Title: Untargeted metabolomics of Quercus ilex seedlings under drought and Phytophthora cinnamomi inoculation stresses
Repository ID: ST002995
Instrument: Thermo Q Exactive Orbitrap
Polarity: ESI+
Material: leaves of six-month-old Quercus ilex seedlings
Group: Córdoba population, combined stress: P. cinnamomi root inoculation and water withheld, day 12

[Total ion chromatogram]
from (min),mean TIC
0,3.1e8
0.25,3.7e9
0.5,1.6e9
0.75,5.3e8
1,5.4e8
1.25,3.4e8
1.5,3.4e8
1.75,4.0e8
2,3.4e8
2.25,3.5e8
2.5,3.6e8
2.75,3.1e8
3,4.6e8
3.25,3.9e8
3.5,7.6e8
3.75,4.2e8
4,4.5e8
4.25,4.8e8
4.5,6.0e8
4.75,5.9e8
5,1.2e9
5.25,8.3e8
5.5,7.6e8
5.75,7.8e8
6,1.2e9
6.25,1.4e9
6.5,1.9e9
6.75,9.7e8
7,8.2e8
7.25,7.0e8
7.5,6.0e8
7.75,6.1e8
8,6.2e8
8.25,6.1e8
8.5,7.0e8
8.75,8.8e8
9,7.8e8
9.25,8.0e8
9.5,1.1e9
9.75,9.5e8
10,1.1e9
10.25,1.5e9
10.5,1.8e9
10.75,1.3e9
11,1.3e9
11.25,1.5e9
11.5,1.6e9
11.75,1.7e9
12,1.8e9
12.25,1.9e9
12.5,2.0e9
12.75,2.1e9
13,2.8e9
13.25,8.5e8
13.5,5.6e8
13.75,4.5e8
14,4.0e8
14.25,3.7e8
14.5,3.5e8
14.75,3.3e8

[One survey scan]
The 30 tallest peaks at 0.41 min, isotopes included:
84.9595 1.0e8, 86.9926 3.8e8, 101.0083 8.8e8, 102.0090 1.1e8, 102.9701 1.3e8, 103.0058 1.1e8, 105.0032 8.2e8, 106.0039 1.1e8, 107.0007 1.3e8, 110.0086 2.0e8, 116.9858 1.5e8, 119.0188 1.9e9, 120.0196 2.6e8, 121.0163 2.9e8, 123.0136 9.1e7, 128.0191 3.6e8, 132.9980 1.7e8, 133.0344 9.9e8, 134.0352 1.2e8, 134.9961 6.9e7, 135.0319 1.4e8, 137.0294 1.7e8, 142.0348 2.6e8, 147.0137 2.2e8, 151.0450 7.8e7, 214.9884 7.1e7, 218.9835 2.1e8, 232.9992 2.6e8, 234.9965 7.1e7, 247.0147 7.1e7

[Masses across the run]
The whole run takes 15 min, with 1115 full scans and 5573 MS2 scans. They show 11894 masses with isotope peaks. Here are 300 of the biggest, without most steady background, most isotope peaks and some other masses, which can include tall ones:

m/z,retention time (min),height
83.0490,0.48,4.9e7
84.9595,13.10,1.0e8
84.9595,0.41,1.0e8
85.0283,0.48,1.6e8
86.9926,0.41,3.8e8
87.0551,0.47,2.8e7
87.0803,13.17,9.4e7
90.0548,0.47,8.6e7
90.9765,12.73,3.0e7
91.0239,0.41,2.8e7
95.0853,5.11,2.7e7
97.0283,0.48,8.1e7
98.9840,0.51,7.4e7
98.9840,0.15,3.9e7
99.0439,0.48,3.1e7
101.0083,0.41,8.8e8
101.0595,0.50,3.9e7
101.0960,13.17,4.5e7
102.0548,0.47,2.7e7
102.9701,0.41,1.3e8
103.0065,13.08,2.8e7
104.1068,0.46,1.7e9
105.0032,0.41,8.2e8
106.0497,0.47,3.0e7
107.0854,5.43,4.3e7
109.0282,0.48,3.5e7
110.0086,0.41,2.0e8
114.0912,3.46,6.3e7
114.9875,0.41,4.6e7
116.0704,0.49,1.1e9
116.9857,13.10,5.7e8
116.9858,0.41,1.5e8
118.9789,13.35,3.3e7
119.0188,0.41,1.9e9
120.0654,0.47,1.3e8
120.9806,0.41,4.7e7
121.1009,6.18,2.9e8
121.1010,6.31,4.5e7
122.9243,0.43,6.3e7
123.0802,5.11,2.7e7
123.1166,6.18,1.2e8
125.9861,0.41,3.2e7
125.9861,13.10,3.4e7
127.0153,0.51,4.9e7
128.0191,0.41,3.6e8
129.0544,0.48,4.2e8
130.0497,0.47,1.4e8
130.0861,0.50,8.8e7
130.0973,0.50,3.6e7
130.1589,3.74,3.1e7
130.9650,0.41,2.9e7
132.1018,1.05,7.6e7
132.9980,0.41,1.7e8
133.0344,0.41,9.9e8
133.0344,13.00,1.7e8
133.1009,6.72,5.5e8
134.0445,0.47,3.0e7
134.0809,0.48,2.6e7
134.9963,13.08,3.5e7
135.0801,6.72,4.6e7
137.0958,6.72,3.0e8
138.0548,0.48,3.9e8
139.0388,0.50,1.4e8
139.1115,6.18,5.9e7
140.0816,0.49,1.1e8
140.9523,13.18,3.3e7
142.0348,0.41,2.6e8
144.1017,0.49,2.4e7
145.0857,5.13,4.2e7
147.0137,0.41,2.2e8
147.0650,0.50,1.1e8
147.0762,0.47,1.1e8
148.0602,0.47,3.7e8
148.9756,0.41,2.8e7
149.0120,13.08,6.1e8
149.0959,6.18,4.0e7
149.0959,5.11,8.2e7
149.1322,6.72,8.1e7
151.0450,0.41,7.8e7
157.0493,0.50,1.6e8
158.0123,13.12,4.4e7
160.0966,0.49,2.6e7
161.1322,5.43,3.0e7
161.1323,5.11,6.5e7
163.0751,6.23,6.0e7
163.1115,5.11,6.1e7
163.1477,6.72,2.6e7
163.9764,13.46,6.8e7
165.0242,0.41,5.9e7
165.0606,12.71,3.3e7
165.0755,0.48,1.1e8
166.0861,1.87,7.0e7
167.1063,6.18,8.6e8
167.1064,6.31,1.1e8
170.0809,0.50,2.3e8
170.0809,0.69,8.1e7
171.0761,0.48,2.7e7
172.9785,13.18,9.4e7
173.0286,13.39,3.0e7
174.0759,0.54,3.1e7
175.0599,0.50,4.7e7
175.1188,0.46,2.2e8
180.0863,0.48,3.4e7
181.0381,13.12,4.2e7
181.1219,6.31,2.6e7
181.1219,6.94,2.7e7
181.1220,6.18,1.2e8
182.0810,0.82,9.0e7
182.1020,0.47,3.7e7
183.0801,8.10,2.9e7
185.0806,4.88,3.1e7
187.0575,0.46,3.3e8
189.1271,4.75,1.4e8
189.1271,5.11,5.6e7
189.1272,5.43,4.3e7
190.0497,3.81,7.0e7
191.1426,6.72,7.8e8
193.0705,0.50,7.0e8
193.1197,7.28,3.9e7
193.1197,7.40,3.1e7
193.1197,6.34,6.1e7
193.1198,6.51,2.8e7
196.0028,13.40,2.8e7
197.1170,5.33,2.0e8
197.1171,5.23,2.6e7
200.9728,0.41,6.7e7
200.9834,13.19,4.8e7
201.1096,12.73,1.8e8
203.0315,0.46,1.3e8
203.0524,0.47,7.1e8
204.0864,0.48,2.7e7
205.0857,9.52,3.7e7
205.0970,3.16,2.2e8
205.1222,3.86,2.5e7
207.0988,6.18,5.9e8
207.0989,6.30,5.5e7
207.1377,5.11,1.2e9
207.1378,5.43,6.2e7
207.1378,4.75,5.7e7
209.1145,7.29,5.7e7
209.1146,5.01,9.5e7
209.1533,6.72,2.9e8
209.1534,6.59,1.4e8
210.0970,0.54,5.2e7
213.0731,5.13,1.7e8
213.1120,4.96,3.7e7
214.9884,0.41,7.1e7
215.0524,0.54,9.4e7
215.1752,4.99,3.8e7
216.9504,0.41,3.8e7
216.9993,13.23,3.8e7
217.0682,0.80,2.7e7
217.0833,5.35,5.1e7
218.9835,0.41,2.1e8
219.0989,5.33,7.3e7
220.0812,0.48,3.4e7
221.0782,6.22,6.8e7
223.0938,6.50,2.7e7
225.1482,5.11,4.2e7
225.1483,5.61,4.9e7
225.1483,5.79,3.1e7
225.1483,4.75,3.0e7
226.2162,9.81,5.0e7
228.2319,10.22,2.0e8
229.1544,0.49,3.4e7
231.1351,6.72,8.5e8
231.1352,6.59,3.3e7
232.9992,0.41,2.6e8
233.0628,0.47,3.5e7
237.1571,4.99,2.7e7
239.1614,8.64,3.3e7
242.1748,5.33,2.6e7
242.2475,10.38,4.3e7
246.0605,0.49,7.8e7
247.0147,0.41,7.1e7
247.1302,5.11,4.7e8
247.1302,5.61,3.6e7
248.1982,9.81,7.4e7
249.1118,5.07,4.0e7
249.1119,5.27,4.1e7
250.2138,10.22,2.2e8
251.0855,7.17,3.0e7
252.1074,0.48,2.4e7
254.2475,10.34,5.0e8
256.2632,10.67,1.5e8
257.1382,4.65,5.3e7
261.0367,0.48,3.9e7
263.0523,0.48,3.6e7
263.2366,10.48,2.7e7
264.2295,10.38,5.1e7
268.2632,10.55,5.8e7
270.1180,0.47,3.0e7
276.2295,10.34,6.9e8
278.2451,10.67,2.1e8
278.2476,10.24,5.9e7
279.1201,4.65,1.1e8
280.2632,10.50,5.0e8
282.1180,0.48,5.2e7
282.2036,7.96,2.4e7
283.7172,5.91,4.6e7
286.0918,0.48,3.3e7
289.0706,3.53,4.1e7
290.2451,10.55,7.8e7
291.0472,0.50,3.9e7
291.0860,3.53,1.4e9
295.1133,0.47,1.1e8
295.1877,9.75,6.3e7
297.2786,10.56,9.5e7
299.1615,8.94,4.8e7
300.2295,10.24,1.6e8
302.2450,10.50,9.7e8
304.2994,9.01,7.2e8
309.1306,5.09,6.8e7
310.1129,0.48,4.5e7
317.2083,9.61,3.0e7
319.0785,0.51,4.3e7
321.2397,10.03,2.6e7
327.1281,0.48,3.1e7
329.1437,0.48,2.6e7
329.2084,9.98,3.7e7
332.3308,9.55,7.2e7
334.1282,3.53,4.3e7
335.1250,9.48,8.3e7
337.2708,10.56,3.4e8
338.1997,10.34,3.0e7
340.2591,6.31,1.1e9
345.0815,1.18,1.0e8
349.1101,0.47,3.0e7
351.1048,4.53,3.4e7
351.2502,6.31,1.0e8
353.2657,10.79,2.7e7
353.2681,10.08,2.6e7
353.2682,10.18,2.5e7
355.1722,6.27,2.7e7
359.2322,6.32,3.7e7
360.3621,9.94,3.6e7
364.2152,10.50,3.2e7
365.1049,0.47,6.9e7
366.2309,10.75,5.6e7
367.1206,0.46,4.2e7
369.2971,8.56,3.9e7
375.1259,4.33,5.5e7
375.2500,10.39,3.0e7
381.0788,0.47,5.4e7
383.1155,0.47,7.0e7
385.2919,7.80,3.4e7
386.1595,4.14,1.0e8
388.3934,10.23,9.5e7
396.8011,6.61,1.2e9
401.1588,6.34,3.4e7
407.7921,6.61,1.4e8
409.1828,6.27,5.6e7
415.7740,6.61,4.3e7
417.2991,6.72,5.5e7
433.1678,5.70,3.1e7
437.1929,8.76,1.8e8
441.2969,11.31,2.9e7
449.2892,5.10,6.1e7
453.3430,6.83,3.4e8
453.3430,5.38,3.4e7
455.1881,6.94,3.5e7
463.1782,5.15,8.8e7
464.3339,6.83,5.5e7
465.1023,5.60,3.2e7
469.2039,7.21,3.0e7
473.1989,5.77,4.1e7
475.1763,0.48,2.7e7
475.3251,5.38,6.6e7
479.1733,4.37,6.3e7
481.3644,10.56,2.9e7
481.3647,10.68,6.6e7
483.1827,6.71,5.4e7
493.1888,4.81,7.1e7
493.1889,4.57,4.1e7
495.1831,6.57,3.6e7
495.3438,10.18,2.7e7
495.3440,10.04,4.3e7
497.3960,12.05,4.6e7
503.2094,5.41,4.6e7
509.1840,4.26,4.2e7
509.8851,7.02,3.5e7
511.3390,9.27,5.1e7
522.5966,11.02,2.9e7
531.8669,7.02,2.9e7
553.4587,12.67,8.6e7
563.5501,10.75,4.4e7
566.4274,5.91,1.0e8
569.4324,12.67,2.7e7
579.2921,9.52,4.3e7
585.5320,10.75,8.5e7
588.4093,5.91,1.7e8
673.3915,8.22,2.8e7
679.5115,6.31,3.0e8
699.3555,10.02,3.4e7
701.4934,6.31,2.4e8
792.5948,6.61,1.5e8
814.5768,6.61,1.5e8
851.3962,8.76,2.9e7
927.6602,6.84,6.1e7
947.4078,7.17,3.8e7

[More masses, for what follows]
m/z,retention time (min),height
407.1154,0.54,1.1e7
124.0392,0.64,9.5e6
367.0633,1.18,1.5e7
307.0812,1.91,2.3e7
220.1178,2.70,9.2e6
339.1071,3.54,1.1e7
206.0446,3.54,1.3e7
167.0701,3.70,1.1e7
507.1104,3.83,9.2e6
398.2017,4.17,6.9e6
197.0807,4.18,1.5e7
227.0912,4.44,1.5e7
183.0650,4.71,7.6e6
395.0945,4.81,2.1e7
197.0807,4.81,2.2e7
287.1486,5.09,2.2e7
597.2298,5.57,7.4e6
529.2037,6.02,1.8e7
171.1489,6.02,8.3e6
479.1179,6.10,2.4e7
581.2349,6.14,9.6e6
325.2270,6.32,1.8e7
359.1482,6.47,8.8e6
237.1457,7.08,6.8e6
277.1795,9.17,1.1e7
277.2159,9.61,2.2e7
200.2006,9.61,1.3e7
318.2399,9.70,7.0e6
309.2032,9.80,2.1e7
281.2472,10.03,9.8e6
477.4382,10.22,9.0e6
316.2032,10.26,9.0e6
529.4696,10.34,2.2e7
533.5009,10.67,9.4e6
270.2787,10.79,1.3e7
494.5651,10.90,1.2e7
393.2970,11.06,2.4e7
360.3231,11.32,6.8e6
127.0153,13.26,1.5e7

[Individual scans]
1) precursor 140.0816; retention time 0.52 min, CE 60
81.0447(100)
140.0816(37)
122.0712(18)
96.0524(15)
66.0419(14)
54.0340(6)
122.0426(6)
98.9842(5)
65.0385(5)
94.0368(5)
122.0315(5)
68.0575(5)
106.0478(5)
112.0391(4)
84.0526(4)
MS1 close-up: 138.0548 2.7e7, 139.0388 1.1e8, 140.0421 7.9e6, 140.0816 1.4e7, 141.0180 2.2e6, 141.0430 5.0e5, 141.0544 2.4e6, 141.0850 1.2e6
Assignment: Tentatively 4-Amino-5-hydroxymethyl-2-methylpyrimidine, Cc1ncc(CO)c(=N)[nH]1 (C6H9N3O, [M+H]+).
Fragment ions:
54.0340 C3H4N+ loss of C3H6N2O
65.0385 C5H5+ loss of CH5N3O
81.0447 C4H5N2+ loss of C2H5NO
122.0712 C6H8N3+ loss of H2O
140.0816 C6H10N3O+ (precursor)
Candidates for C6H9N3O [M+H]+, with the chance of each:
4-Amino-5-hydroxymethyl-2-methylpyrimidine, Cc1ncc(CO)c(=N)[nH]1 (0.52)
not listed (0.48)

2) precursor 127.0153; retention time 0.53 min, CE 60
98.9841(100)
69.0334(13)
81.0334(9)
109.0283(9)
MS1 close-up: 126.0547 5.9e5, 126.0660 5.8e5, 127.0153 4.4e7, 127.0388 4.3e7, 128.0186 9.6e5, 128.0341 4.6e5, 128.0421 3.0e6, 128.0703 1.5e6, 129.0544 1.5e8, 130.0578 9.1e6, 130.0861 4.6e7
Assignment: [M+H]+ of C2H7O4P, probably Ethyl dihydrogen phosphate, CCOP(=O)(O)O. The spectrum may be mixed.
Fragment ions:
98.9841 H4O4P+ loss of C2H4
Candidates for C2H7O4P [M+H]+, with the chance of each:
Ethyl dihydrogen phosphate, CCOP(=O)(O)O (0.71)
CCOO[PH](=O)O (in silico) (0.03)
not listed (0.26)

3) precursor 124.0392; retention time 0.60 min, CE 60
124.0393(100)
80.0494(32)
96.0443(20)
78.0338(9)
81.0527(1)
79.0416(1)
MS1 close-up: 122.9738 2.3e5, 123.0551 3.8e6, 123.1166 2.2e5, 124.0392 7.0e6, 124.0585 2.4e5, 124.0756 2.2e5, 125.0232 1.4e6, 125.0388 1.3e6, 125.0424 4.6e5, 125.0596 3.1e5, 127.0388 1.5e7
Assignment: [M+H]+, C6H5NO2, O=C(O)c1cccnc1, nicotinic acid [level 2] Ambiguous: Isonicotinic acid (O=C(O)c1ccncc1) fits too.
Fragment ions:
78.0338 C5H4N+ loss of CH2O2
80.0494 C5H6N+ loss of CO2
96.0443 C5H6NO+ loss of CO
124.0393 C6H6NO2+ (precursor)

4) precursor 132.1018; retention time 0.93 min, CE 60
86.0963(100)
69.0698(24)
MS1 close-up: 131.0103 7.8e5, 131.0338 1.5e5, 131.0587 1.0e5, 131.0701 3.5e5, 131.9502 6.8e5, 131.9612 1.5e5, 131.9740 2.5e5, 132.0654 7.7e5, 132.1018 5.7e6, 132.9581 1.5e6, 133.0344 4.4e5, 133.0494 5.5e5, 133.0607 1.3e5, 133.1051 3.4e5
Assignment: [M+H]+ of C6H13NO2; probably Leucine, CC(C)CC(N)C(=O)O or a near isomer. Likely class: Carboxylic acids and derivatives.
Fragment ions:
69.0698 C5H9+ loss of CH5NO2
86.0963 C5H12N+ loss of CH2O2

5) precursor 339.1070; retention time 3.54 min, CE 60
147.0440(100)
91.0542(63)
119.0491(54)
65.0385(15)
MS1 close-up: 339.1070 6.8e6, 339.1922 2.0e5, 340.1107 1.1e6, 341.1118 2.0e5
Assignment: [M+H]+ of C16H18O8; a weak lead is 4-P-Coumaroylquinic acid, O=C(C=Cc1ccc(O)cc1)OC1C(O)CC(O)(C(=O)O)CC1O or something close to it.
Fragment ions:
65.0385 C5H5+
91.0542 C7H7+
119.0491 C8H7O+
147.0440 C9H7O2+ loss of C7H12O6

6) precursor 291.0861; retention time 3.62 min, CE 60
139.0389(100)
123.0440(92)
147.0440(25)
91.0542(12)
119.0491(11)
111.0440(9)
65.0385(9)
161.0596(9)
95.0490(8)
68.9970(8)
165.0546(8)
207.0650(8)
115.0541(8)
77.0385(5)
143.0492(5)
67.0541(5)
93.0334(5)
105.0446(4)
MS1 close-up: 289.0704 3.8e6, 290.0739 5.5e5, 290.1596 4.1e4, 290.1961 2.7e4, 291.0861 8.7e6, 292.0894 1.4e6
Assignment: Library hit: epicatechin; C15H14O6; [M+H]+; c12c(O)cc(O)cc1OC(c1ccc(O)c(O)c1)C(O)C2. Ambiguous: 3`,4,4`,5,7-Pentahydroxyflavan (Oc1cc(O)c2c(c1)OC(c1ccc(O)c(O)c1)CC2O) fits too.
Fragment ions:
65.0385 C5H5+
67.0541 C5H7+
68.9970 C3HO2+
77.0385 C6H5+
91.0542 C7H7+
93.0334 C6H5O+ loss of C9H10O5
95.0490 C6H7O+ loss of C9H8O5
111.0440 C6H7O2+ loss of C9H8O4
115.0541 C9H7+ loss of C6H8O6
119.0491 C8H7O+ loss of C7H8O5
123.0440 C7H7O2+ loss of C8H8O4
139.0389 C7H7O3+ loss of C8H8O3
143.0492 C10H7O+ loss of C5H8O5
147.0440 C9H7O2+ loss of C6H8O4
161.0596 C10H9O2+ loss of C5H6O4
165.0546 C9H9O3+ loss of C6H6O3

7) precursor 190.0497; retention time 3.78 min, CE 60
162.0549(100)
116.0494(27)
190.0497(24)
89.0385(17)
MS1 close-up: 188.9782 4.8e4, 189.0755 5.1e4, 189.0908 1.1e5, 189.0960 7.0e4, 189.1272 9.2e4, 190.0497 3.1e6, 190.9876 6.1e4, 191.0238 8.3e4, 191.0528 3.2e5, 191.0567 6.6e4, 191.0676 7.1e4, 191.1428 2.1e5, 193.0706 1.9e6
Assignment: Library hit: Kynurenic acid; C10H7NO3; [M+H]+; O=C(O)c1cc(=O)c2ccccc2[nH]1.
Fragment ions:
89.0385 C7H5+ loss of C3H3NO3
116.0494 C8H6N+ loss of C2H2O3
162.0549 C9H8NO2+ loss of CO
190.0497 C10H8NO3+ (precursor)

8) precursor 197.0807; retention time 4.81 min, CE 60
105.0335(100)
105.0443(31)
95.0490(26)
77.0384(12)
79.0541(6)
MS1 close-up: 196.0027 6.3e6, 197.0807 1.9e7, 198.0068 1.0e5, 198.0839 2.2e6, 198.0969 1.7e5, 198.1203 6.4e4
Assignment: Tentatively 2,3-dihydroxypropyl benzoate, O=C(OCC(O)CO)c1ccccc1 (C10H12O4, [M+H]+).
Fragment ions:
77.0384 C6H5+ loss of C4H8O4
79.0541 C6H7+ loss of C4H6O4
95.0490 C6H7O+ loss of C4H6O3
105.0335 C7H5O+ loss of C3H8O3
Candidates for C10H12O4 [M+H]+, with the chance of each:
2,3-dihydroxypropyl benzoate, O=C(OCC(O)CO)c1ccccc1 (0.54)
not listed (0.46)

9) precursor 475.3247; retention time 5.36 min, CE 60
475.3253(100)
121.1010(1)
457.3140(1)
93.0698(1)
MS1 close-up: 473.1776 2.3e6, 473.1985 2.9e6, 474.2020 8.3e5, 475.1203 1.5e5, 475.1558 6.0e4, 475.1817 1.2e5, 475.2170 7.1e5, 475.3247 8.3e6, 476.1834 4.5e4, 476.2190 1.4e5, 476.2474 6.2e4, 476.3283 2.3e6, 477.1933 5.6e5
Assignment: [M+Na]+ of C24H44N4O4, probably O=C1CCCCCNC(=O)CCCCCNC(=O)CCCCCNC(=O)CCCCCN1. Likely class: Lactams. This ion alone may not settle the call.
Fragment ions:
93.0698 C7H9+
121.1010 C9H13+
457.3140 C24H42N4NaO3+ loss of H2O
475.3253 C24H44N4NaO4+ (precursor)

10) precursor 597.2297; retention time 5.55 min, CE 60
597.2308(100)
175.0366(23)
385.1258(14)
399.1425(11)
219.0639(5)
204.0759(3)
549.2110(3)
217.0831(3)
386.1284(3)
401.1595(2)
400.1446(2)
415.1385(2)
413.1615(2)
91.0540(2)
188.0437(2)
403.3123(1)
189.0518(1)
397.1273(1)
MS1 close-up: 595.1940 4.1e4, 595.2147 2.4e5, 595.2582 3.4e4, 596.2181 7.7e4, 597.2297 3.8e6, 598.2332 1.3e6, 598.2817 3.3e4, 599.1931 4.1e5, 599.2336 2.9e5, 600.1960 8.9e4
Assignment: [M+Na]+ of C30H38O11; a weak lead is COc1cc(C(O)C(CO)Oc2ccc(C(O)C(CO)Oc3ccc(CCCO)cc3OC)cc2OC)ccc1O or something close to it.
Fragment ions:
91.0540 C7H7+
175.0366 C8H8NaO3+
189.0518 C9H10NaO3+
204.0759 C10H13NaO3+•
217.0831 C11H14NaO3+
385.1258 C19H22NaO7+
397.1273 C22H21O7+
399.1425 C22H23O7+ loss of C8H15NaO4
401.1595 C22H25O7+ loss of C8H13NaO4
415.1385 C22H23O8+ loss of C8H15NaO3
597.2308 C30H38NaO11+ (precursor)
Candidates for C30H38O11 [M+Na]+, with the chance of each:
COc1cc(C(O)C(CO)Oc2ccc(C(O)C(CO)Oc3ccc(CCCO)cc3OC)cc2OC)ccc1O (0.33)
not listed (0.67)

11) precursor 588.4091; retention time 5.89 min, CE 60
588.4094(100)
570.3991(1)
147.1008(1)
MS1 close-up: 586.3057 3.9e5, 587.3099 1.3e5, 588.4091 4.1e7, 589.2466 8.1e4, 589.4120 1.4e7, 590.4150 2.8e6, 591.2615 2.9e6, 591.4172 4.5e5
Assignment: Tentatively O=C1CCCCCNC(=O)CCCCCNC(=O)CCCCCNC(=O)CCCCCNC(=O)CCCCCN1 (C30H55N5O5, [M+Na]+). This ion alone may not settle the call.
Fragment ions:
147.1008 C7H15O3+
570.3991 C30H53N5NaO4+ loss of H2O
588.4094 C30H55N5NaO5+ (precursor)

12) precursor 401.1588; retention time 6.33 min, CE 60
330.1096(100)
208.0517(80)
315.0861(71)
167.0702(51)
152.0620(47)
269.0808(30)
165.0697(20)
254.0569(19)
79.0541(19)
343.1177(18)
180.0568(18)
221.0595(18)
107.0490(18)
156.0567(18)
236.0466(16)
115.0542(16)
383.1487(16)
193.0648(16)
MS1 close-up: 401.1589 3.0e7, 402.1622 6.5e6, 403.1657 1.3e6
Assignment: [M+H-H2O]+ of C22H26O8; probably syringaresinol, COc1cc(C2OCC3C(c4cc(OC)c(O)c(OC)c4)OCC23)cc(OC)c1O or a near isomer.
Fragment ions:
79.0541 C6H7+
107.0490 C7H7O+
115.0542 C9H7+
152.0620 C12H8+•
156.0567 C11H8O+•
165.0697 C13H9+
167.0702 C9H11O3+
180.0568 C13H8O+•
193.0648 C14H9O+
208.0517 C14H8O2+•
221.0595 C15H9O2+ loss of C7H16O5
236.0466 C15H8O3+•
254.0569 C15H10O4+•
269.0808 C16H13O4+ loss of C6H12O3
315.0861 C17H15O6+ loss of C5H10O
330.1096 C18H18O6+•
343.1177 C19H19O6+ loss of C3H6O
383.1487 C22H23O6+ loss of H2O
Candidates, with the chance of each:
syringaresinol, COc1cc(C2OCC3C(c4cc(OC)c(O)c(OC)c4)OCC23)cc(OC)c1O as [M+H-H2O]+ (0.29)
COc1cc(-c2oc(-c3cc(OC)c(O)c(OC)c3)c(C)c2C)cc(OC)c1O as [M+H]+ (0.04)
not listed (0.67)

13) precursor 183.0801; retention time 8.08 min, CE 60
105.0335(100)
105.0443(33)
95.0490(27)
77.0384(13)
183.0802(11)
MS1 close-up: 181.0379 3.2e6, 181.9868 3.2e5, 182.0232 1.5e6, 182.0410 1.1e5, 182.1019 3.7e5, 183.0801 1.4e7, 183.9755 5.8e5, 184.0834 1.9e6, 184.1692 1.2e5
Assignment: [M+H]+ of C13H10O, probably Benzophenone, O=C(c1ccccc1)c1ccccc1.
Fragment ions:
77.0384 C6H5+ phenyl
95.0490 C6H7O+ loss of C7H4
105.0335 C7H5O+ benzoyl
183.0802 C13H11O+ (precursor)
Candidates for C13H10O [M+H]+, with the chance of each:
Benzophenone, O=C(c1ccccc1)c1ccccc1 (0.72)
C=C1C=CC=C1C(=O)c1ccccc1 (in silico) (0.03)
not listed (0.25)

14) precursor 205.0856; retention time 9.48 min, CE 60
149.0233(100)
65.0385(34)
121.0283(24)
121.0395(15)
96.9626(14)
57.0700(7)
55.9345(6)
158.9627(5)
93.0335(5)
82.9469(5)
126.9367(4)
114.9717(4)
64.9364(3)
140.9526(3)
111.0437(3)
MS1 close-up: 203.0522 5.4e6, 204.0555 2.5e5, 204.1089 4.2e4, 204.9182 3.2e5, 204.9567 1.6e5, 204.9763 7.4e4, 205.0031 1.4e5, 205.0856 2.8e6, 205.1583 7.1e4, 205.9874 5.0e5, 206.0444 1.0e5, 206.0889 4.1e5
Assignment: C12H14O4, seen as [M+H-H2O]+; assigned to Monobutyl phthalate, CCCCOC(=O)c1ccccc1C(=O)O.
Fragment ions:
57.0700 C4H9+ (piece *CCCC)
65.0385 C5H5+ loss of C7H8O3
93.0335 C6H5O+ loss of C6H8O2
121.0283 C7H5O2+ (piece *c1ccccc1C(=O)O)
149.0233 C8H5O3+ (piece *C(=O)c1ccccc1C(=O)O)
Candidates for C12H14O4 [M+H-H2O]+, with the chance of each:
Monobutyl phthalate, CCCCOC(=O)c1ccccc1C(=O)O (0.92)
not listed (0.08)

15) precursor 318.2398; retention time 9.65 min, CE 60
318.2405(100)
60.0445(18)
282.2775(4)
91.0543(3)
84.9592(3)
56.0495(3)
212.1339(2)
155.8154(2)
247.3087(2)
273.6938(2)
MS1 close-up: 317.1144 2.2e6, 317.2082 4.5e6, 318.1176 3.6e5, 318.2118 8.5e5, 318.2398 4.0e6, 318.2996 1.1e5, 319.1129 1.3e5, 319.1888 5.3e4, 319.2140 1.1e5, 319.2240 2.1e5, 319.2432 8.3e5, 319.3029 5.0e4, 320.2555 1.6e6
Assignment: A weak lead: FA 18:2;O amide, C18H33NO2, [M+Na]+. This ion alone may not settle the call.
Fragment ions:
56.0495 C3H6N+
60.0445 C2H6NO+
91.0543 C7H7+
318.2405 C18H33NNaO2+ (precursor)

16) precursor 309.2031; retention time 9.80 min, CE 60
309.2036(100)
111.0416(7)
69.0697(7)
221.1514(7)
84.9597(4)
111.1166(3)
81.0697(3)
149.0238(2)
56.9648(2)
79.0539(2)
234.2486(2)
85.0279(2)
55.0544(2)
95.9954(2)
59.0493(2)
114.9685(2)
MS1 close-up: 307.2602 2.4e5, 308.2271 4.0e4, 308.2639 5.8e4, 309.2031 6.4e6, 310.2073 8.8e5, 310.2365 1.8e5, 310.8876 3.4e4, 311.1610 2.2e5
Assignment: [M+Na]+ of C16H30O4, probably 2,2,4-Trimethyl-1,3-pentadienol diisobutyrate, CC(C)C(=O)OCC(C)(C)C(OC(=O)C(C)C)C(C)C.
Fragment ions:
55.0544 C4H7+
59.0493 C3H7O+
69.0697 C5H9+
79.0539 C6H7+
81.0697 C6H9+
85.0279 C4H5O2+
111.0416 C4H8NaO2+ loss of C12H22O2
111.1166 C8H15+ loss of C8H15NaO4
221.1514 C12H22NaO2+ loss of C4H8O2
309.2036 C16H30NaO4+ (precursor)
Candidates for C16H30O4 [M+Na]+, with the chance of each:
2,2,4-Trimethyl-1,3-pentadienol diisobutyrate, CC(C)C(=O)OCC(C)(C)C(OC(=O)C(C)C)C(C)C (0.71)
2,4,4-trimethylpentane-1,3-diyl bis(2-methylpropanoate), CC(C)C(=O)OCC(C)C(OC(=O)C(C)C)C(C)(C)C (0.05)
(3-butanoyloxy-2,2,4-trimethylpentyl) butanoate, CCCC(=O)OCC(C)(C)C(OC(=O)CCC)C(C)C (0.04)
not listed (0.20)

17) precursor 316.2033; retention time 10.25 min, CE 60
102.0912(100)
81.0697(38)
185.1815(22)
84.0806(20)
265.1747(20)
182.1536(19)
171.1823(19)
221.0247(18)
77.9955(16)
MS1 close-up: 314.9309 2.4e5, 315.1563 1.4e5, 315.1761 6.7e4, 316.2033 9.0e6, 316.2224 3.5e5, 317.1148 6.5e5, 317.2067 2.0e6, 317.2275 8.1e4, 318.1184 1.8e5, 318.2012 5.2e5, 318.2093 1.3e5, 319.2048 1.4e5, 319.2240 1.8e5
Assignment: A weak lead: FA 18:3 amide, C18H31NO, [M+K]+. This ion alone may not settle the call.
Fragment ions:
81.0697 C6H9+
84.0806 C5H10N+
102.0912 C5H12NO+
182.1536 C11H20NO+ loss of C7H11K

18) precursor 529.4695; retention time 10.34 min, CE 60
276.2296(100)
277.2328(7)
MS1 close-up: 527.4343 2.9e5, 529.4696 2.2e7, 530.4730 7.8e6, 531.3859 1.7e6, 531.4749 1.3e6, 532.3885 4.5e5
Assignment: A weak lead: FA 16:1 amide, C16H31NO, [2M+Na]+. This ion alone may not settle the call.
Fragment ions:
276.2296 C16H31NNaO+

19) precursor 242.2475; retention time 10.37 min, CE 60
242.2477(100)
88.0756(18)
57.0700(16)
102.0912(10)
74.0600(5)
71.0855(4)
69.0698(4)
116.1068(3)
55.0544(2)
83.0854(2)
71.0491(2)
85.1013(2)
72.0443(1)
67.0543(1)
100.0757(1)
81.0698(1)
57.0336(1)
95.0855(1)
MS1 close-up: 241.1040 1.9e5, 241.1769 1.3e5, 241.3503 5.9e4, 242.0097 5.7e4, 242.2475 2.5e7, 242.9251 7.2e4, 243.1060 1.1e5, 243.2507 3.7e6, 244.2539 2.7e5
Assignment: [M+H]+ of C15H31NO; a weak lead is Pentadecanamide, CCCCCCCCCCCCCCC(N)=O or something close to it. Likely class: Fatty Acyls.
Fragment ions:
55.0544 C4H7+ loss of C11H25NO
57.0336 C3H5O+ loss of C12H27N
57.0700 C4H9+ loss of C11H23NO
67.0543 C5H7+
69.0698 C5H9+ loss of C10H23NO
71.0491 C4H7O+ loss of C11H25N
71.0855 C5H11+ loss of C10H21NO
72.0443 C3H6NO+ loss of C12H26
74.0600 C3H8NO+ loss of C12H24
81.0698 C6H9+
83.0854 C6H11+ loss of C9H21NO
85.1013 C6H13+ loss of C9H19NO
88.0756 C4H10NO+ loss of C11H22
95.0855 C7H11+
100.0757 C5H10NO+ loss of C10H22
102.0912 C5H12NO+ loss of C10H20
116.1068 C6H14NO+ loss of C9H18
242.2477 C15H32NO+ (precursor)
Candidates for C15H31NO [M+H]+, with the chance of each:
Pentadecanamide, CCCCCCCCCCCCCCC(N)=O (0.29)
not listed (0.71)

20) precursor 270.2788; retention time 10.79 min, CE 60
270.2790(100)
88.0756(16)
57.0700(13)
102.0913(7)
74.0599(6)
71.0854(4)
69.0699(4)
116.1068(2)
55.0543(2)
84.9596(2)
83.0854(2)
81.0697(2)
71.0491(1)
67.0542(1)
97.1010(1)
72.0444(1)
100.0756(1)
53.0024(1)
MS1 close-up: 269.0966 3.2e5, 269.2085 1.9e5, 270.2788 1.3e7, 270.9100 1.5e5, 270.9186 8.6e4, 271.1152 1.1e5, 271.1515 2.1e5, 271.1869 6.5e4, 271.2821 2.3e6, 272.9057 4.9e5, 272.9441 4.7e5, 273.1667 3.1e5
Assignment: [M+H]+ of C17H35NO; a weak lead is Heptadecanamide, CCCCCCCCCCCCCCCCC(N)=O or something close to it.
Fragment ions:
55.0543 C4H7+
57.0700 C4H9+
67.0542 C5H7+
69.0699 C5H9+
71.0491 C4H7O+ loss of C13H29N
71.0854 C5H11+ loss of C12H25NO
72.0444 C3H6NO+ loss of C14H30
74.0599 C3H8NO+ loss of C14H28
81.0697 C6H9+
83.0854 C6H11+ loss of C11H25NO
88.0756 C4H10NO+ loss of C13H26
97.1010 C7H13+ loss of C10H23NO
100.0756 C5H10NO+ loss of C12H26
102.0913 C5H12NO+ loss of C12H24
116.1068 C6H14NO+ loss of C11H22
270.2790 C17H36NO+ (precursor)

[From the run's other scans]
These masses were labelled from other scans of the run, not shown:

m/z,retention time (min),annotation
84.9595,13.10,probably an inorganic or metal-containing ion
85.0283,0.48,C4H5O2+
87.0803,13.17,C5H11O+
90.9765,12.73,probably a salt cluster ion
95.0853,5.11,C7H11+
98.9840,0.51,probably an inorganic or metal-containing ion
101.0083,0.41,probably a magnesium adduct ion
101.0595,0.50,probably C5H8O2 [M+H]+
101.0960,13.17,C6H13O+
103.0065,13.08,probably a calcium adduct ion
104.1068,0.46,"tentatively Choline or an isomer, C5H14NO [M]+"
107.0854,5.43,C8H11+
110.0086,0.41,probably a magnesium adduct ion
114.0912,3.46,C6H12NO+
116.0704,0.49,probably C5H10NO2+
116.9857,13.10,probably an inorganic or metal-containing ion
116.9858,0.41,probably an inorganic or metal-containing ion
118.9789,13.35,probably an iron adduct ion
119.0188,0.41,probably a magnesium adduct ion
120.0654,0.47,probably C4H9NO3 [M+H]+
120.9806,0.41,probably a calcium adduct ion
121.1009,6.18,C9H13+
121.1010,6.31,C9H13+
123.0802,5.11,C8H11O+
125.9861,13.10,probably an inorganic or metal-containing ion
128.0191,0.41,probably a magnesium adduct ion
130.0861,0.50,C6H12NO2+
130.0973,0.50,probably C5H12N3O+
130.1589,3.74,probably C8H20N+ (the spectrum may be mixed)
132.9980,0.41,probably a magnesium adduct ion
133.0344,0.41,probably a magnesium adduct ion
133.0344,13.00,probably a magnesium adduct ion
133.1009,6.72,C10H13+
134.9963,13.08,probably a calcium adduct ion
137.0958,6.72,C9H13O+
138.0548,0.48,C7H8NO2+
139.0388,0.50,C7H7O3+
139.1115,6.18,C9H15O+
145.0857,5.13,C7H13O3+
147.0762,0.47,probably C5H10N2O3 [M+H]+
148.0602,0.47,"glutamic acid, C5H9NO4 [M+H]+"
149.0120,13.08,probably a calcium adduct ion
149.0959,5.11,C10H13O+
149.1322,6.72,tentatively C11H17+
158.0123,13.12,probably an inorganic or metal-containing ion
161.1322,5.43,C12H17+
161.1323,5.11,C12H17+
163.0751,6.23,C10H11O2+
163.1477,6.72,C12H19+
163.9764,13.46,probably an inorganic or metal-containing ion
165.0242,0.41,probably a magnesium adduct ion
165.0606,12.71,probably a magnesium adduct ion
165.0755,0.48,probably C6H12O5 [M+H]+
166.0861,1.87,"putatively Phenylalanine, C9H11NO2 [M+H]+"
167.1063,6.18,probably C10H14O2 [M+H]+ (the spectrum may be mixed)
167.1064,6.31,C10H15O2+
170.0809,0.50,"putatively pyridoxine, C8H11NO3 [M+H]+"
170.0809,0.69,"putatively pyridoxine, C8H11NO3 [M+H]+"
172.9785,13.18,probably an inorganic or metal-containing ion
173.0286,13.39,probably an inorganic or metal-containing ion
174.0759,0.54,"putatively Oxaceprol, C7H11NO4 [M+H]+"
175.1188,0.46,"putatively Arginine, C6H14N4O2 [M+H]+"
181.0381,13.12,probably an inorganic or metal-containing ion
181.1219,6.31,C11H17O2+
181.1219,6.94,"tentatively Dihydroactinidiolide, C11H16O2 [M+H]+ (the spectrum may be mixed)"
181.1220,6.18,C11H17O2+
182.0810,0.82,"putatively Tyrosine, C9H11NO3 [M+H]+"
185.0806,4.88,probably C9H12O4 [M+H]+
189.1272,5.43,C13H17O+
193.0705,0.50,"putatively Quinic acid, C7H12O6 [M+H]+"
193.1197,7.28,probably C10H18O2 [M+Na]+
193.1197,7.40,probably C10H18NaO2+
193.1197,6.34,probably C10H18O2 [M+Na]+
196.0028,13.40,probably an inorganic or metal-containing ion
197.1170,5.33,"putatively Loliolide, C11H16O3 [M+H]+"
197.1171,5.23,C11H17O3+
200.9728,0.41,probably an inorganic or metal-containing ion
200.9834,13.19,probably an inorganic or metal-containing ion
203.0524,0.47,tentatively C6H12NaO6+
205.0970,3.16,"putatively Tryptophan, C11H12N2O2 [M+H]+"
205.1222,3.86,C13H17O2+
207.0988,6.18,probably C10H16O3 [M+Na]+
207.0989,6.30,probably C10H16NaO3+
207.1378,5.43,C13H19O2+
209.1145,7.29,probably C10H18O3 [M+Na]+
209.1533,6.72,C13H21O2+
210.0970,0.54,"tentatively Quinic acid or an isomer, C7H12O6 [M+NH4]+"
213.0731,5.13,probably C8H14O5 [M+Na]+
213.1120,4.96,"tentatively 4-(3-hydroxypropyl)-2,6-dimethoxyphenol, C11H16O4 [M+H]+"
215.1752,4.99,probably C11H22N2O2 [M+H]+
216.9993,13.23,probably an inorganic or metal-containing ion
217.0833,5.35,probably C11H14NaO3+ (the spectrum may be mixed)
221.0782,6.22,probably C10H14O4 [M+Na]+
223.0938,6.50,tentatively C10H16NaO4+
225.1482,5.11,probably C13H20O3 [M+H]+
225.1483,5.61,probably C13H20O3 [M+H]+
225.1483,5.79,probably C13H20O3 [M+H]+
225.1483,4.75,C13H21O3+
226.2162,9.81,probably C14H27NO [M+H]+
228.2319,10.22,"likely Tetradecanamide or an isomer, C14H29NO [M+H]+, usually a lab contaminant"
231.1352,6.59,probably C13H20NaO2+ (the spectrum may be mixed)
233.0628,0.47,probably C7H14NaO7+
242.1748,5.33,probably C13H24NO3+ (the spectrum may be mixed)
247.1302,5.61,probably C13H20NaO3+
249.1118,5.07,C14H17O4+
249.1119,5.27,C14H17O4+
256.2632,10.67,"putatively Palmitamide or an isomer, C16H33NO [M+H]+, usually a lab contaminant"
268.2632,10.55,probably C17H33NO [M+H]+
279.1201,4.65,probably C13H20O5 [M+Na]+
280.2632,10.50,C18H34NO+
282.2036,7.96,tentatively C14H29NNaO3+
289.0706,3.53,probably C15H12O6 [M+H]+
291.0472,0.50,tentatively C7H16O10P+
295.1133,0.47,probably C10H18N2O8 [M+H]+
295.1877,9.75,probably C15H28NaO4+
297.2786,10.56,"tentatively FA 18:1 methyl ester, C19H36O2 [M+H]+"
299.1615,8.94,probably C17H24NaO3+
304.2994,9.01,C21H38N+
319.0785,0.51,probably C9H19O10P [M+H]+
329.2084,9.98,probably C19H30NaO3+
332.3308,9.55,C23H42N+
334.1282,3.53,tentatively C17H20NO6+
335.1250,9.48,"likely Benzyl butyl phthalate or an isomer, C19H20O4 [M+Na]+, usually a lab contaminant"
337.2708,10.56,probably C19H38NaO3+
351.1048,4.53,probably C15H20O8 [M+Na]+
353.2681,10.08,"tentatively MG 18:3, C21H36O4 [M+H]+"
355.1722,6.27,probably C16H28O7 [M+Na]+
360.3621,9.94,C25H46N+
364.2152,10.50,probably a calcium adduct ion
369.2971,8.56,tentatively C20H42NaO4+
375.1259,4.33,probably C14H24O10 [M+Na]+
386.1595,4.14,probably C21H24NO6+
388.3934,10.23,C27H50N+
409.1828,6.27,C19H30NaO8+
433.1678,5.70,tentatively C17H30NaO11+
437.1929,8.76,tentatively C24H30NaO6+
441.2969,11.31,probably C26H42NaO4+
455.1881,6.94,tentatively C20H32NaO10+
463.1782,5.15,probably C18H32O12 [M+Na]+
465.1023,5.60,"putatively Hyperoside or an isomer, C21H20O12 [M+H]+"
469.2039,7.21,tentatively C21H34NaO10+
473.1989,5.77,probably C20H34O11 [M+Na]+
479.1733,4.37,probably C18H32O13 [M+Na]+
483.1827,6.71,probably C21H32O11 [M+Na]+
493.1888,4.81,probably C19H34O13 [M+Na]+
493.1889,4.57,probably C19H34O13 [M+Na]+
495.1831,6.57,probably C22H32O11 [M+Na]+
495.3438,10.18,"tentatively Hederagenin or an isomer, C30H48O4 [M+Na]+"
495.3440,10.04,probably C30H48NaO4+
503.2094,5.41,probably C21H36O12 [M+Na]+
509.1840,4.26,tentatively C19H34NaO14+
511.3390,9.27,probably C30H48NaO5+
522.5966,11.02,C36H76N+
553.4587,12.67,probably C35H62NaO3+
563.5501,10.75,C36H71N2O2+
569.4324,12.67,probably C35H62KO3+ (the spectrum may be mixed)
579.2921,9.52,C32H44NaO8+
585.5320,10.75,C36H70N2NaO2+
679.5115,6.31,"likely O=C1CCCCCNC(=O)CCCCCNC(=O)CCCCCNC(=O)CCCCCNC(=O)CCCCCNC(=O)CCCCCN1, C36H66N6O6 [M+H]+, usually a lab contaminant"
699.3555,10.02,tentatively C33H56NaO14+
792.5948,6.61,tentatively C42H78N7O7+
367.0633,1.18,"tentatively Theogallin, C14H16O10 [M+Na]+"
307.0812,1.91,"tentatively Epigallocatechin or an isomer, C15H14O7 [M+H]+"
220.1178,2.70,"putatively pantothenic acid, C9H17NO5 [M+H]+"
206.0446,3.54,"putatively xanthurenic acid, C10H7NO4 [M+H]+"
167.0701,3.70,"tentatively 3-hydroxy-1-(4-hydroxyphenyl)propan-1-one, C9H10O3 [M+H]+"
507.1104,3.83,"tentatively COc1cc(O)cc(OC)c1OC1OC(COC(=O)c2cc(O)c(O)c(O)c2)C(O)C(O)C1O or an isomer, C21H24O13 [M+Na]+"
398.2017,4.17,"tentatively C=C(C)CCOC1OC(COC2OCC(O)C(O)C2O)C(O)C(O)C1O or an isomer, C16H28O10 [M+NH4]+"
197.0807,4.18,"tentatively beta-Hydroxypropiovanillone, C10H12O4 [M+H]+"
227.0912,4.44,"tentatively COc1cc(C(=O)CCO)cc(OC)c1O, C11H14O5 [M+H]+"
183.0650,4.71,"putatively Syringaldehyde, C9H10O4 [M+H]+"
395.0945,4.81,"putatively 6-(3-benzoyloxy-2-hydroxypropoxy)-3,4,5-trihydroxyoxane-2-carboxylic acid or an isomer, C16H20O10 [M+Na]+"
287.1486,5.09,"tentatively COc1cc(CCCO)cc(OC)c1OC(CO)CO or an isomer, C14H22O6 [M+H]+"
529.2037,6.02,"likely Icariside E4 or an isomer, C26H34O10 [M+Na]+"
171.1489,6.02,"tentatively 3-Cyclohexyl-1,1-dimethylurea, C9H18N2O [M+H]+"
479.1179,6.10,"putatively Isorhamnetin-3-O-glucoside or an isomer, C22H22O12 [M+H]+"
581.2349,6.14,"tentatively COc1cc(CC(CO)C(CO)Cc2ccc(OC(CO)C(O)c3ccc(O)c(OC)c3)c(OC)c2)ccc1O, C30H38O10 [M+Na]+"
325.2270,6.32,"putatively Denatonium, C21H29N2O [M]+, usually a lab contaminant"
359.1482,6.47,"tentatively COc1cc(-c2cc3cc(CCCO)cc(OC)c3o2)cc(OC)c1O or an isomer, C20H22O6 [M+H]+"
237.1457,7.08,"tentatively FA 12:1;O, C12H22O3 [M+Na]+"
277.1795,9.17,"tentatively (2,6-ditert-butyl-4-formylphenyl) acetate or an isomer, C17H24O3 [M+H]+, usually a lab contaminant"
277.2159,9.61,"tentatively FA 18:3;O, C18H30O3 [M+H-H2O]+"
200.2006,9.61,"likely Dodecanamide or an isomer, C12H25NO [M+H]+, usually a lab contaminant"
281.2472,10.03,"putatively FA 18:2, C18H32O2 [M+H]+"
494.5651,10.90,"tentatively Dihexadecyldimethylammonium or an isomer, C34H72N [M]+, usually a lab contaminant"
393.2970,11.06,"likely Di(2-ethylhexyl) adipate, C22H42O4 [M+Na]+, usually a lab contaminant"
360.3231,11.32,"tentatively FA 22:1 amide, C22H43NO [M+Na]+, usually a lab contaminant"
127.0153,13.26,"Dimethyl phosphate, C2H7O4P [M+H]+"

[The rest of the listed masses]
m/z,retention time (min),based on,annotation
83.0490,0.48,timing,probably [M+H-H2O]+ of the molecule that gives 101.0595 (C5H8O2)
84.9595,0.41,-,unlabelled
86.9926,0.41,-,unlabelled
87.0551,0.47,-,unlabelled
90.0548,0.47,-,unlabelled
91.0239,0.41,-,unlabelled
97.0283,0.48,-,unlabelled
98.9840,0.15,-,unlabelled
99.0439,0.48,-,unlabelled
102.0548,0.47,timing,probably [M+H-H2O]+ of the molecule that gives 120.0654 (C4H9NO3)
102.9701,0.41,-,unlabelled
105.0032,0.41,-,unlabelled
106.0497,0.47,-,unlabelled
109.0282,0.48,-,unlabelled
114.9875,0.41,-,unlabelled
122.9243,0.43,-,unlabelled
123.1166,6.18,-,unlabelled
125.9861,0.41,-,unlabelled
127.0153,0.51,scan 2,"likely Ethyl dihydrogen phosphate, C2H7O4P [M+H]+ (the spectrum may be mixed)"
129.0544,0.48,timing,probably [M+H-2H2O]+ of the molecule that gives 165.0755 (C6H12O5)
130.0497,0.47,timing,probably [M+H-H2O]+ of the molecule that gives 148.0602 (glutamic acid)
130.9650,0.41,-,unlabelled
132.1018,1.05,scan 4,"likely Leucine or an isomer, C6H13NO2 [M+H]+"
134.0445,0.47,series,"probably a PEG-type polymer or detergent, one of a series 44.026 Da apart in neutral mass"
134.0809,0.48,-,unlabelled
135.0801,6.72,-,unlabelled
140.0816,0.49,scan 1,"tentatively 4-Amino-5-hydroxymethyl-2-methylpyrimidine, C6H9N3O [M+H]+"
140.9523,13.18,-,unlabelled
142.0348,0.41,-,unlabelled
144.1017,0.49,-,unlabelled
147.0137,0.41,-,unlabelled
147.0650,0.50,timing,probably [M+H-H2O]+ of the molecule that gives 165.0755 (C6H12O5)
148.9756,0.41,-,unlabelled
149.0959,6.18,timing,probably [M+H-2H2O]+ of the molecule that gives 207.0988 (C10H16O3)
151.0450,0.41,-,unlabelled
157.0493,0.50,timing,probably [M+H-2H2O]+ of the molecule that gives 193.0705 (putatively Quinic acid)
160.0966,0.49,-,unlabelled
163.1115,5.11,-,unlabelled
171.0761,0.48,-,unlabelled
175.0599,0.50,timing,probably [M+H-H2O]+ of the molecule that gives 193.0705 (putatively Quinic acid)
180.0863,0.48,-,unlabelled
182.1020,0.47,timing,probably [M+NH4]+ of the molecule that gives 165.0755 (C6H12O5)
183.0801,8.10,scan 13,"likely Benzophenone, C13H10O [M+H]+, usually a lab contaminant"
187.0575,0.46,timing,probably [M+Na]+ of the molecule that gives 165.0755 (C6H12O5)
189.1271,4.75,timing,probably [M+H-2H2O]+ of the molecule that gives 225.1483 (C13H20O3)
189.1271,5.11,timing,probably [M+H-2H2O]+ of the molecule that gives 225.1482 (C13H20O3)
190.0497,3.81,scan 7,"putatively Kynurenic acid, C10H7NO3 [M+H]+"
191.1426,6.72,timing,probably [M+H-H2O]+ of the molecule that gives 209.1533 (C13H20O2)
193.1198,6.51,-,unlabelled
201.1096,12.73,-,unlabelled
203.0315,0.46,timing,probably [M+K]+ of the molecule that gives 165.0755 (C6H12O5)
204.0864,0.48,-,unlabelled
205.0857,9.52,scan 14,"Monobutyl phthalate, C12H14O4 [M+H-H2O]+, usually a lab contaminant"
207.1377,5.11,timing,probably [M+H-H2O]+ of the molecule that gives 225.1482 (C13H20O3)
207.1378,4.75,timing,probably [M+H-H2O]+ of the molecule that gives 225.1483 (C13H20O3)
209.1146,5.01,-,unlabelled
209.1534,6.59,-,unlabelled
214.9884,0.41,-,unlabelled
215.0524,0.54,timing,probably [M+Na]+ of the molecule that gives 210.0970 (tentatively Quinic acid or an isomer)
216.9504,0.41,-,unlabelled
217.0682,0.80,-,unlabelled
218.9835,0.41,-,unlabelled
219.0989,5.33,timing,probably [M+Na]+ of the molecule that gives 197.1170 (putatively Loliolide)
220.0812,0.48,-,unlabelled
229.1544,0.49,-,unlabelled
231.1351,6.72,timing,probably [M+Na]+ of the molecule that gives 209.1533 (C13H20O2)
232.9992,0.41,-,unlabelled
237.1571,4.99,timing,probably [M+Na]+ of the molecule that gives 215.1752 (C11H22N2O2)
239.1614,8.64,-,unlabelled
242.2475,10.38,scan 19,"tentatively Pentadecanamide or an isomer, C15H31NO [M+H]+"
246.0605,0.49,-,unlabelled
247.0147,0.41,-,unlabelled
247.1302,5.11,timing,probably [M+Na]+ of the molecule that gives 225.1482 (C13H20O3)
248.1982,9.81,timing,probably [M+Na]+ of the molecule that gives 226.2162 (C14H27NO)
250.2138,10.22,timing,"probably [M+Na]+ of the molecule that gives 228.2319 (likely Tetradecanamide or an isomer), usually a lab contaminant"
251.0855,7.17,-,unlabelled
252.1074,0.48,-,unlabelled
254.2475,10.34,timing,"probably [M+H]+ of the molecule that gives 529.4696 (tentatively FA 16:1 amide), usually a lab contaminant"
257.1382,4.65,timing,probably [M+H]+ of the molecule that gives 279.1201 (C13H20O5)
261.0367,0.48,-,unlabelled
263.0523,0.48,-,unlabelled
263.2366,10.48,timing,probably [M+H-NH3]+ of the molecule that gives 280.2632 (C18H33NO)
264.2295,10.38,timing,probably [M+Na]+ of the molecule that gives 242.2475 (tentatively Pentadecanamide or an isomer)
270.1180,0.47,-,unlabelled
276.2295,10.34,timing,"probably [M+Na]+ of the molecule that gives 529.4696 (tentatively FA 16:1 amide), usually a lab contaminant"
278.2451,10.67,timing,"probably [M+Na]+ of the molecule that gives 256.2632 (putatively Palmitamide or an isomer), usually a lab contaminant"
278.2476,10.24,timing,probably [M+H]+ of the molecule that gives 316.2032 (tentatively FA 18:3 amide)
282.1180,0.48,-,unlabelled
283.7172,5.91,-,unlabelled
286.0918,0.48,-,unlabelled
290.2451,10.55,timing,probably [M+Na]+ of the molecule that gives 268.2632 (C17H33NO)
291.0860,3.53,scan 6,"putatively epicatechin or an isomer, C15H14O6 [M+H]+"
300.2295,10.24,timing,probably [M+Na]+ of the molecule that gives 316.2032 (tentatively FA 18:3 amide)
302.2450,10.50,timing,probably [M+Na]+ of the molecule that gives 280.2632 (C18H33NO)
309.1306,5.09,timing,probably [M+Na]+ of the molecule that gives 287.1486 (tentatively COc1cc(CCCO)cc(OC)c1OC(CO)CO or an isomer)
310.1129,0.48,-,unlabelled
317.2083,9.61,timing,probably [M+Na]+ of the molecule that gives 277.2159 (tentatively FA 18:3;O)
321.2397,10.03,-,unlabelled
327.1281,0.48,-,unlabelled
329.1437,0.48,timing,probably [2M+H]+ of the molecule that gives 165.0755 (C6H12O5)
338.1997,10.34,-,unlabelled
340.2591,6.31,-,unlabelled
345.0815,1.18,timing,probably [M+H]+ of the molecule that gives 367.0633 (tentatively Theogallin)
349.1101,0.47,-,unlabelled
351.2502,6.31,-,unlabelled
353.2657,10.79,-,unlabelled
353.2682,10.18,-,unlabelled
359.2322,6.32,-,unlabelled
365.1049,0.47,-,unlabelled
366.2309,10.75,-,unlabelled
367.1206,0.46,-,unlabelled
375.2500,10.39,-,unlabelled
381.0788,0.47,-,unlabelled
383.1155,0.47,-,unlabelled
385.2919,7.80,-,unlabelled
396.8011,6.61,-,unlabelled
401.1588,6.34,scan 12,"likely syringaresinol or an isomer, C22H26O8 [M+H-H2O]+"
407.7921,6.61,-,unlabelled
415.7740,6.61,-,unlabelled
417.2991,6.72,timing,probably [2M+H]+ of the molecule that gives 209.1533 (C13H20O2)
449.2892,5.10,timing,probably [2M+H]+ of the molecule that gives 225.1482 (C13H20O3)
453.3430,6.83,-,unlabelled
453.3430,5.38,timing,"probably [M+H]+ of the molecule that gives 475.3251 (likely O=C1CCCCCNC(=O)CCCCCNC(=O)CCCCCNC(=O)CCCCCN1), usually a lab contaminant"
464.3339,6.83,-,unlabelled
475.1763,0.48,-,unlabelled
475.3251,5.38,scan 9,"likely O=C1CCCCCNC(=O)CCCCCNC(=O)CCCCCNC(=O)CCCCCN1, C24H44N4O4 [M+Na]+, usually a lab contaminant"
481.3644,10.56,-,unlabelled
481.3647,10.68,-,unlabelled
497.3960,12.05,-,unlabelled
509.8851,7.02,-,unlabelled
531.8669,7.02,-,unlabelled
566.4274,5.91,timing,"probably [M+H]+ of the molecule that gives 588.4093 (C30H55N5O5), usually a lab contaminant"
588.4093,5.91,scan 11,"tentatively O=C1CCCCCNC(=O)CCCCCNC(=O)CCCCCNC(=O)CCCCCNC(=O)CCCCCN1, C30H55N5O5 [M+Na]+, usually a lab contaminant"
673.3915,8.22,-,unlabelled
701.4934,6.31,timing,"probably [M+Na]+ of the molecule that gives 679.5115 (C36H66N6O6), usually a lab contaminant"
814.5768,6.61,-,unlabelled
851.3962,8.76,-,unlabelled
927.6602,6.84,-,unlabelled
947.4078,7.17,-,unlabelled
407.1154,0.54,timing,probably [2M+Na]+ of the molecule that gives 210.0970 (tentatively Quinic acid or an isomer)
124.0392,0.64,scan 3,"putatively nicotinic acid or an isomer, C6H5NO2 [M+H]+"
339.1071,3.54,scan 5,"tentatively 4-P-Coumaroylquinic acid or an isomer, C16H18O8 [M+H]+"
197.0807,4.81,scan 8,"tentatively 2,3-dihydroxypropyl benzoate, C10H12O4 [M+H]+"
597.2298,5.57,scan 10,"tentatively COc1cc(C(O)C(CO)Oc2ccc(C(O)C(CO)Oc3ccc(CCCO)cc3OC)cc2OC)ccc1O or an isomer, C30H38O11 [M+Na]+"
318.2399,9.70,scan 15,"tentatively FA 18:2;O amide, C18H33NO2 [M+Na]+"
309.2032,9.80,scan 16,"likely 2,2,4-Trimethyl-1,3-pentadienol diisobutyrate, C16H30O4 [M+Na]+, usually a lab contaminant"
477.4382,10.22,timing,"probably [2M+Na]+ of the molecule that gives 228.2319 (likely Tetradecanamide or an isomer), usually a lab contaminant"
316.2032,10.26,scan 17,"tentatively FA 18:3 amide, C18H31NO [M+K]+"
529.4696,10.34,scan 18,"tentatively FA 16:1 amide, C16H31NO [2M+Na]+, usually a lab contaminant"
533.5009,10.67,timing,"probably [2M+Na]+ of the molecule that gives 256.2632 (putatively Palmitamide or an isomer), usually a lab contaminant"
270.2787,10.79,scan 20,"tentatively Heptadecanamide or an isomer, C17H35NO [M+H]+, usually a lab contaminant"

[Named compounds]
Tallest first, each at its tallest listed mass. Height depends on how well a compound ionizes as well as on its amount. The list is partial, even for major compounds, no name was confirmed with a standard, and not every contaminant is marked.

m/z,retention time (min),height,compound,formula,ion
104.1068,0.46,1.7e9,tentatively Choline or an isomer,C5H14NO,[M]+
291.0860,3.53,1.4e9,putatively epicatechin or an isomer,C15H14O6,[M+H]+
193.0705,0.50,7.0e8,putatively Quinic acid,C7H12O6,[M+H]+
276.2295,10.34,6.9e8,"tentatively FA 16:1 amide, usually a lab contaminant",C16H31NO,probably [M+Na]+
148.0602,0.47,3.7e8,glutamic acid,C5H9NO4,[M+H]+
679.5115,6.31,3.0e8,"likely O=C1CCCCCNC(=O)CCCCCNC(=O)CCCCCNC(=O)CCCCCNC(=O)CCCCCNC(=O)CCCCCN1, usually a lab contaminant",C36H66N6O6,[M+H]+
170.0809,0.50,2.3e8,putatively pyridoxine,C8H11NO3,[M+H]+
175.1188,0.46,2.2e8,putatively Arginine,C6H14N4O2,[M+H]+
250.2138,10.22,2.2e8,"likely Tetradecanamide or an isomer, usually a lab contaminant",C14H29NO,probably [M+Na]+
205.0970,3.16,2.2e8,putatively Tryptophan,C11H12N2O2,[M+H]+
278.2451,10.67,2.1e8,"putatively Palmitamide or an isomer, usually a lab contaminant",C16H33NO,probably [M+Na]+
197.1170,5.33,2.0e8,putatively Loliolide,C11H16O3,[M+H]+
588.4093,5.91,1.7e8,"tentatively O=C1CCCCCNC(=O)CCCCCNC(=O)CCCCCNC(=O)CCCCCNC(=O)CCCCCN1, usually a lab contaminant",C30H55N5O5,[M+Na]+
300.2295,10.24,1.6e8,tentatively FA 18:3 amide,C18H31NO,probably [M+Na]+
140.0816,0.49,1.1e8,tentatively 4-Amino-5-hydroxymethyl-2-methylpyrimidine,C6H9N3O,[M+H]+
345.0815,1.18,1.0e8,tentatively Theogallin,C14H16O10,probably [M+H]+
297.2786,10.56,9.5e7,tentatively FA 18:1 methyl ester,C19H36O2,[M+H]+
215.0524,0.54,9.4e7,tentatively Quinic acid or an isomer,C7H12O6,probably [M+Na]+
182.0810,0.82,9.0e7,putatively Tyrosine,C9H11NO3,[M+H]+
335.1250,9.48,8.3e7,"likely Benzyl butyl phthalate or an isomer, usually a lab contaminant",C19H20O4,[M+Na]+
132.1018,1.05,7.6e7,likely Leucine or an isomer,C6H13NO2,[M+H]+
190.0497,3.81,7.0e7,putatively Kynurenic acid,C10H7NO3,[M+H]+
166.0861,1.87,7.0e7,putatively Phenylalanine,C9H11NO2,[M+H]+
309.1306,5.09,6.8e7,tentatively COc1cc(CCCO)cc(OC)c1OC(CO)CO or an isomer,C14H22O6,probably [M+Na]+
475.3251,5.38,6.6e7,"likely O=C1CCCCCNC(=O)CCCCCNC(=O)CCCCCNC(=O)CCCCCN1, usually a lab contaminant",C24H44N4O4,[M+Na]+
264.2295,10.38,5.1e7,tentatively Pentadecanamide or an isomer,C15H31NO,probably [M+Na]+
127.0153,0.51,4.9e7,likely Ethyl dihydrogen phosphate (the spectrum may be mixed),C2H7O4P,[M+H]+
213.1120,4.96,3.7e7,"tentatively 4-(3-hydroxypropyl)-2,6-dimethoxyphenol",C11H16O4,[M+H]+
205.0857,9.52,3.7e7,"Monobutyl phthalate, usually a lab contaminant",C12H14O4,[M+H-H2O]+
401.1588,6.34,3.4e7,likely syringaresinol or an isomer,C22H26O8,[M+H-H2O]+
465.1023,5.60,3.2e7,putatively Hyperoside or an isomer,C21H20O12,[M+H]+
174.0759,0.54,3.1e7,putatively Oxaceprol,C7H11NO4,[M+H]+
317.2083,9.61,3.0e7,tentatively FA 18:3;O,C18H30O3,probably [M+Na]+
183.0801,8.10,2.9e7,"likely Benzophenone, usually a lab contaminant",C13H10O,[M+H]+
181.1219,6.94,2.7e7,tentatively Dihydroactinidiolide (the spectrum may be mixed),C11H16O2,[M+H]+
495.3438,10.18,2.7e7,tentatively Hederagenin or an isomer,C30H48O4,[M+Na]+
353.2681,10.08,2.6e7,tentatively MG 18:3,C21H36O4,[M+H]+
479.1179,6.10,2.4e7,putatively Isorhamnetin-3-O-glucoside or an isomer,C22H22O12,[M+H]+
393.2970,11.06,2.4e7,"likely Di(2-ethylhexyl) adipate, usually a lab contaminant",C22H42O4,[M+Na]+
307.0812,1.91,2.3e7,tentatively Epigallocatechin or an isomer,C15H14O7,[M+H]+
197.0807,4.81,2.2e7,"tentatively 2,3-dihydroxypropyl benzoate",C10H12O4,[M+H]+
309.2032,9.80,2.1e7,"likely 2,2,4-Trimethyl-1,3-pentadienol diisobutyrate, usually a lab contaminant",C16H30O4,[M+Na]+
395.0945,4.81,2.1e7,"putatively 6-(3-benzoyloxy-2-hydroxypropoxy)-3,4,5-trihydroxyoxane-2-carboxylic acid or an isomer",C16H20O10,[M+Na]+
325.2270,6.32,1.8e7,"putatively Denatonium, usually a lab contaminant",C21H29N2O,[M]+
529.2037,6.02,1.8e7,likely Icariside E4 or an isomer,C26H34O10,[M+Na]+
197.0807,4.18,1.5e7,tentatively beta-Hydroxypropiovanillone,C10H12O4,[M+H]+
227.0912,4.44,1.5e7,tentatively COc1cc(C(=O)CCO)cc(OC)c1O,C11H14O5,[M+H]+
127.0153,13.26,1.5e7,Dimethyl phosphate,C2H7O4P,[M+H]+
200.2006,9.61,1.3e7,"likely Dodecanamide or an isomer, usually a lab contaminant",C12H25NO,[M+H]+
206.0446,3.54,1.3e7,putatively xanthurenic acid,C10H7NO4,[M+H]+
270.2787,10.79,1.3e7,"tentatively Heptadecanamide or an isomer, usually a lab contaminant",C17H35NO,[M+H]+
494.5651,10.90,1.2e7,"tentatively Dihexadecyldimethylammonium or an isomer, usually a lab contaminant",C34H72N,[M]+
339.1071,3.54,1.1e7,tentatively 4-P-Coumaroylquinic acid or an isomer,C16H18O8,[M+H]+
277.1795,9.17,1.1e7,"tentatively (2,6-ditert-butyl-4-formylphenyl) acetate or an isomer, usually a lab contaminant",C17H24O3,[M+H]+
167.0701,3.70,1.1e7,tentatively 3-hydroxy-1-(4-hydroxyphenyl)propan-1-one,C9H10O3,[M+H]+
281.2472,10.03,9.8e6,putatively FA 18:2,C18H32O2,[M+H]+
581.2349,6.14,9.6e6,tentatively COc1cc(CC(CO)C(CO)Cc2ccc(OC(CO)C(O)c3ccc(O)c(OC)c3)c(OC)c2)ccc1O,C30H38O10,[M+Na]+
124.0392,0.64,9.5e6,putatively nicotinic acid or an isomer,C6H5NO2,[M+H]+
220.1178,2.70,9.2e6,putatively pantothenic acid,C9H17NO5,[M+H]+
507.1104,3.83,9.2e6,tentatively COc1cc(O)cc(OC)c1OC1OC(COC(=O)c2cc(O)c(O)c(O)c2)C(O)C(O)C1O or an isomer,C21H24O13,[M+Na]+
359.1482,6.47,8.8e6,tentatively COc1cc(-c2cc3cc(CCCO)cc(OC)c3o2)cc(OC)c1O or an isomer,C20H22O6,[M+H]+
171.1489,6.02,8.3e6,"tentatively 3-Cyclohexyl-1,1-dimethylurea",C9H18N2O,[M+H]+
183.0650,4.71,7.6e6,putatively Syringaldehyde,C9H10O4,[M+H]+
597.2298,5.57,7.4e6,tentatively COc1cc(C(O)C(CO)Oc2ccc(C(O)C(CO)Oc3ccc(CCCO)cc3OC)cc2OC)ccc1O or an isomer,C30H38O11,[M+Na]+
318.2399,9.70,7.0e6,tentatively FA 18:2;O amide,C18H33NO2,[M+Na]+
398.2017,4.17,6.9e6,tentatively C=C(C)CCOC1OC(COC2OCC(O)C(O)C2O)C(O)C(O)C1O or an isomer,C16H28O10,[M+NH4]+
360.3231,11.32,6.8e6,"tentatively FA 22:1 amide, usually a lab contaminant",C22H43NO,[M+Na]+
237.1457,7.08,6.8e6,tentatively FA 12:1;O,C12H22O3,[M+Na]+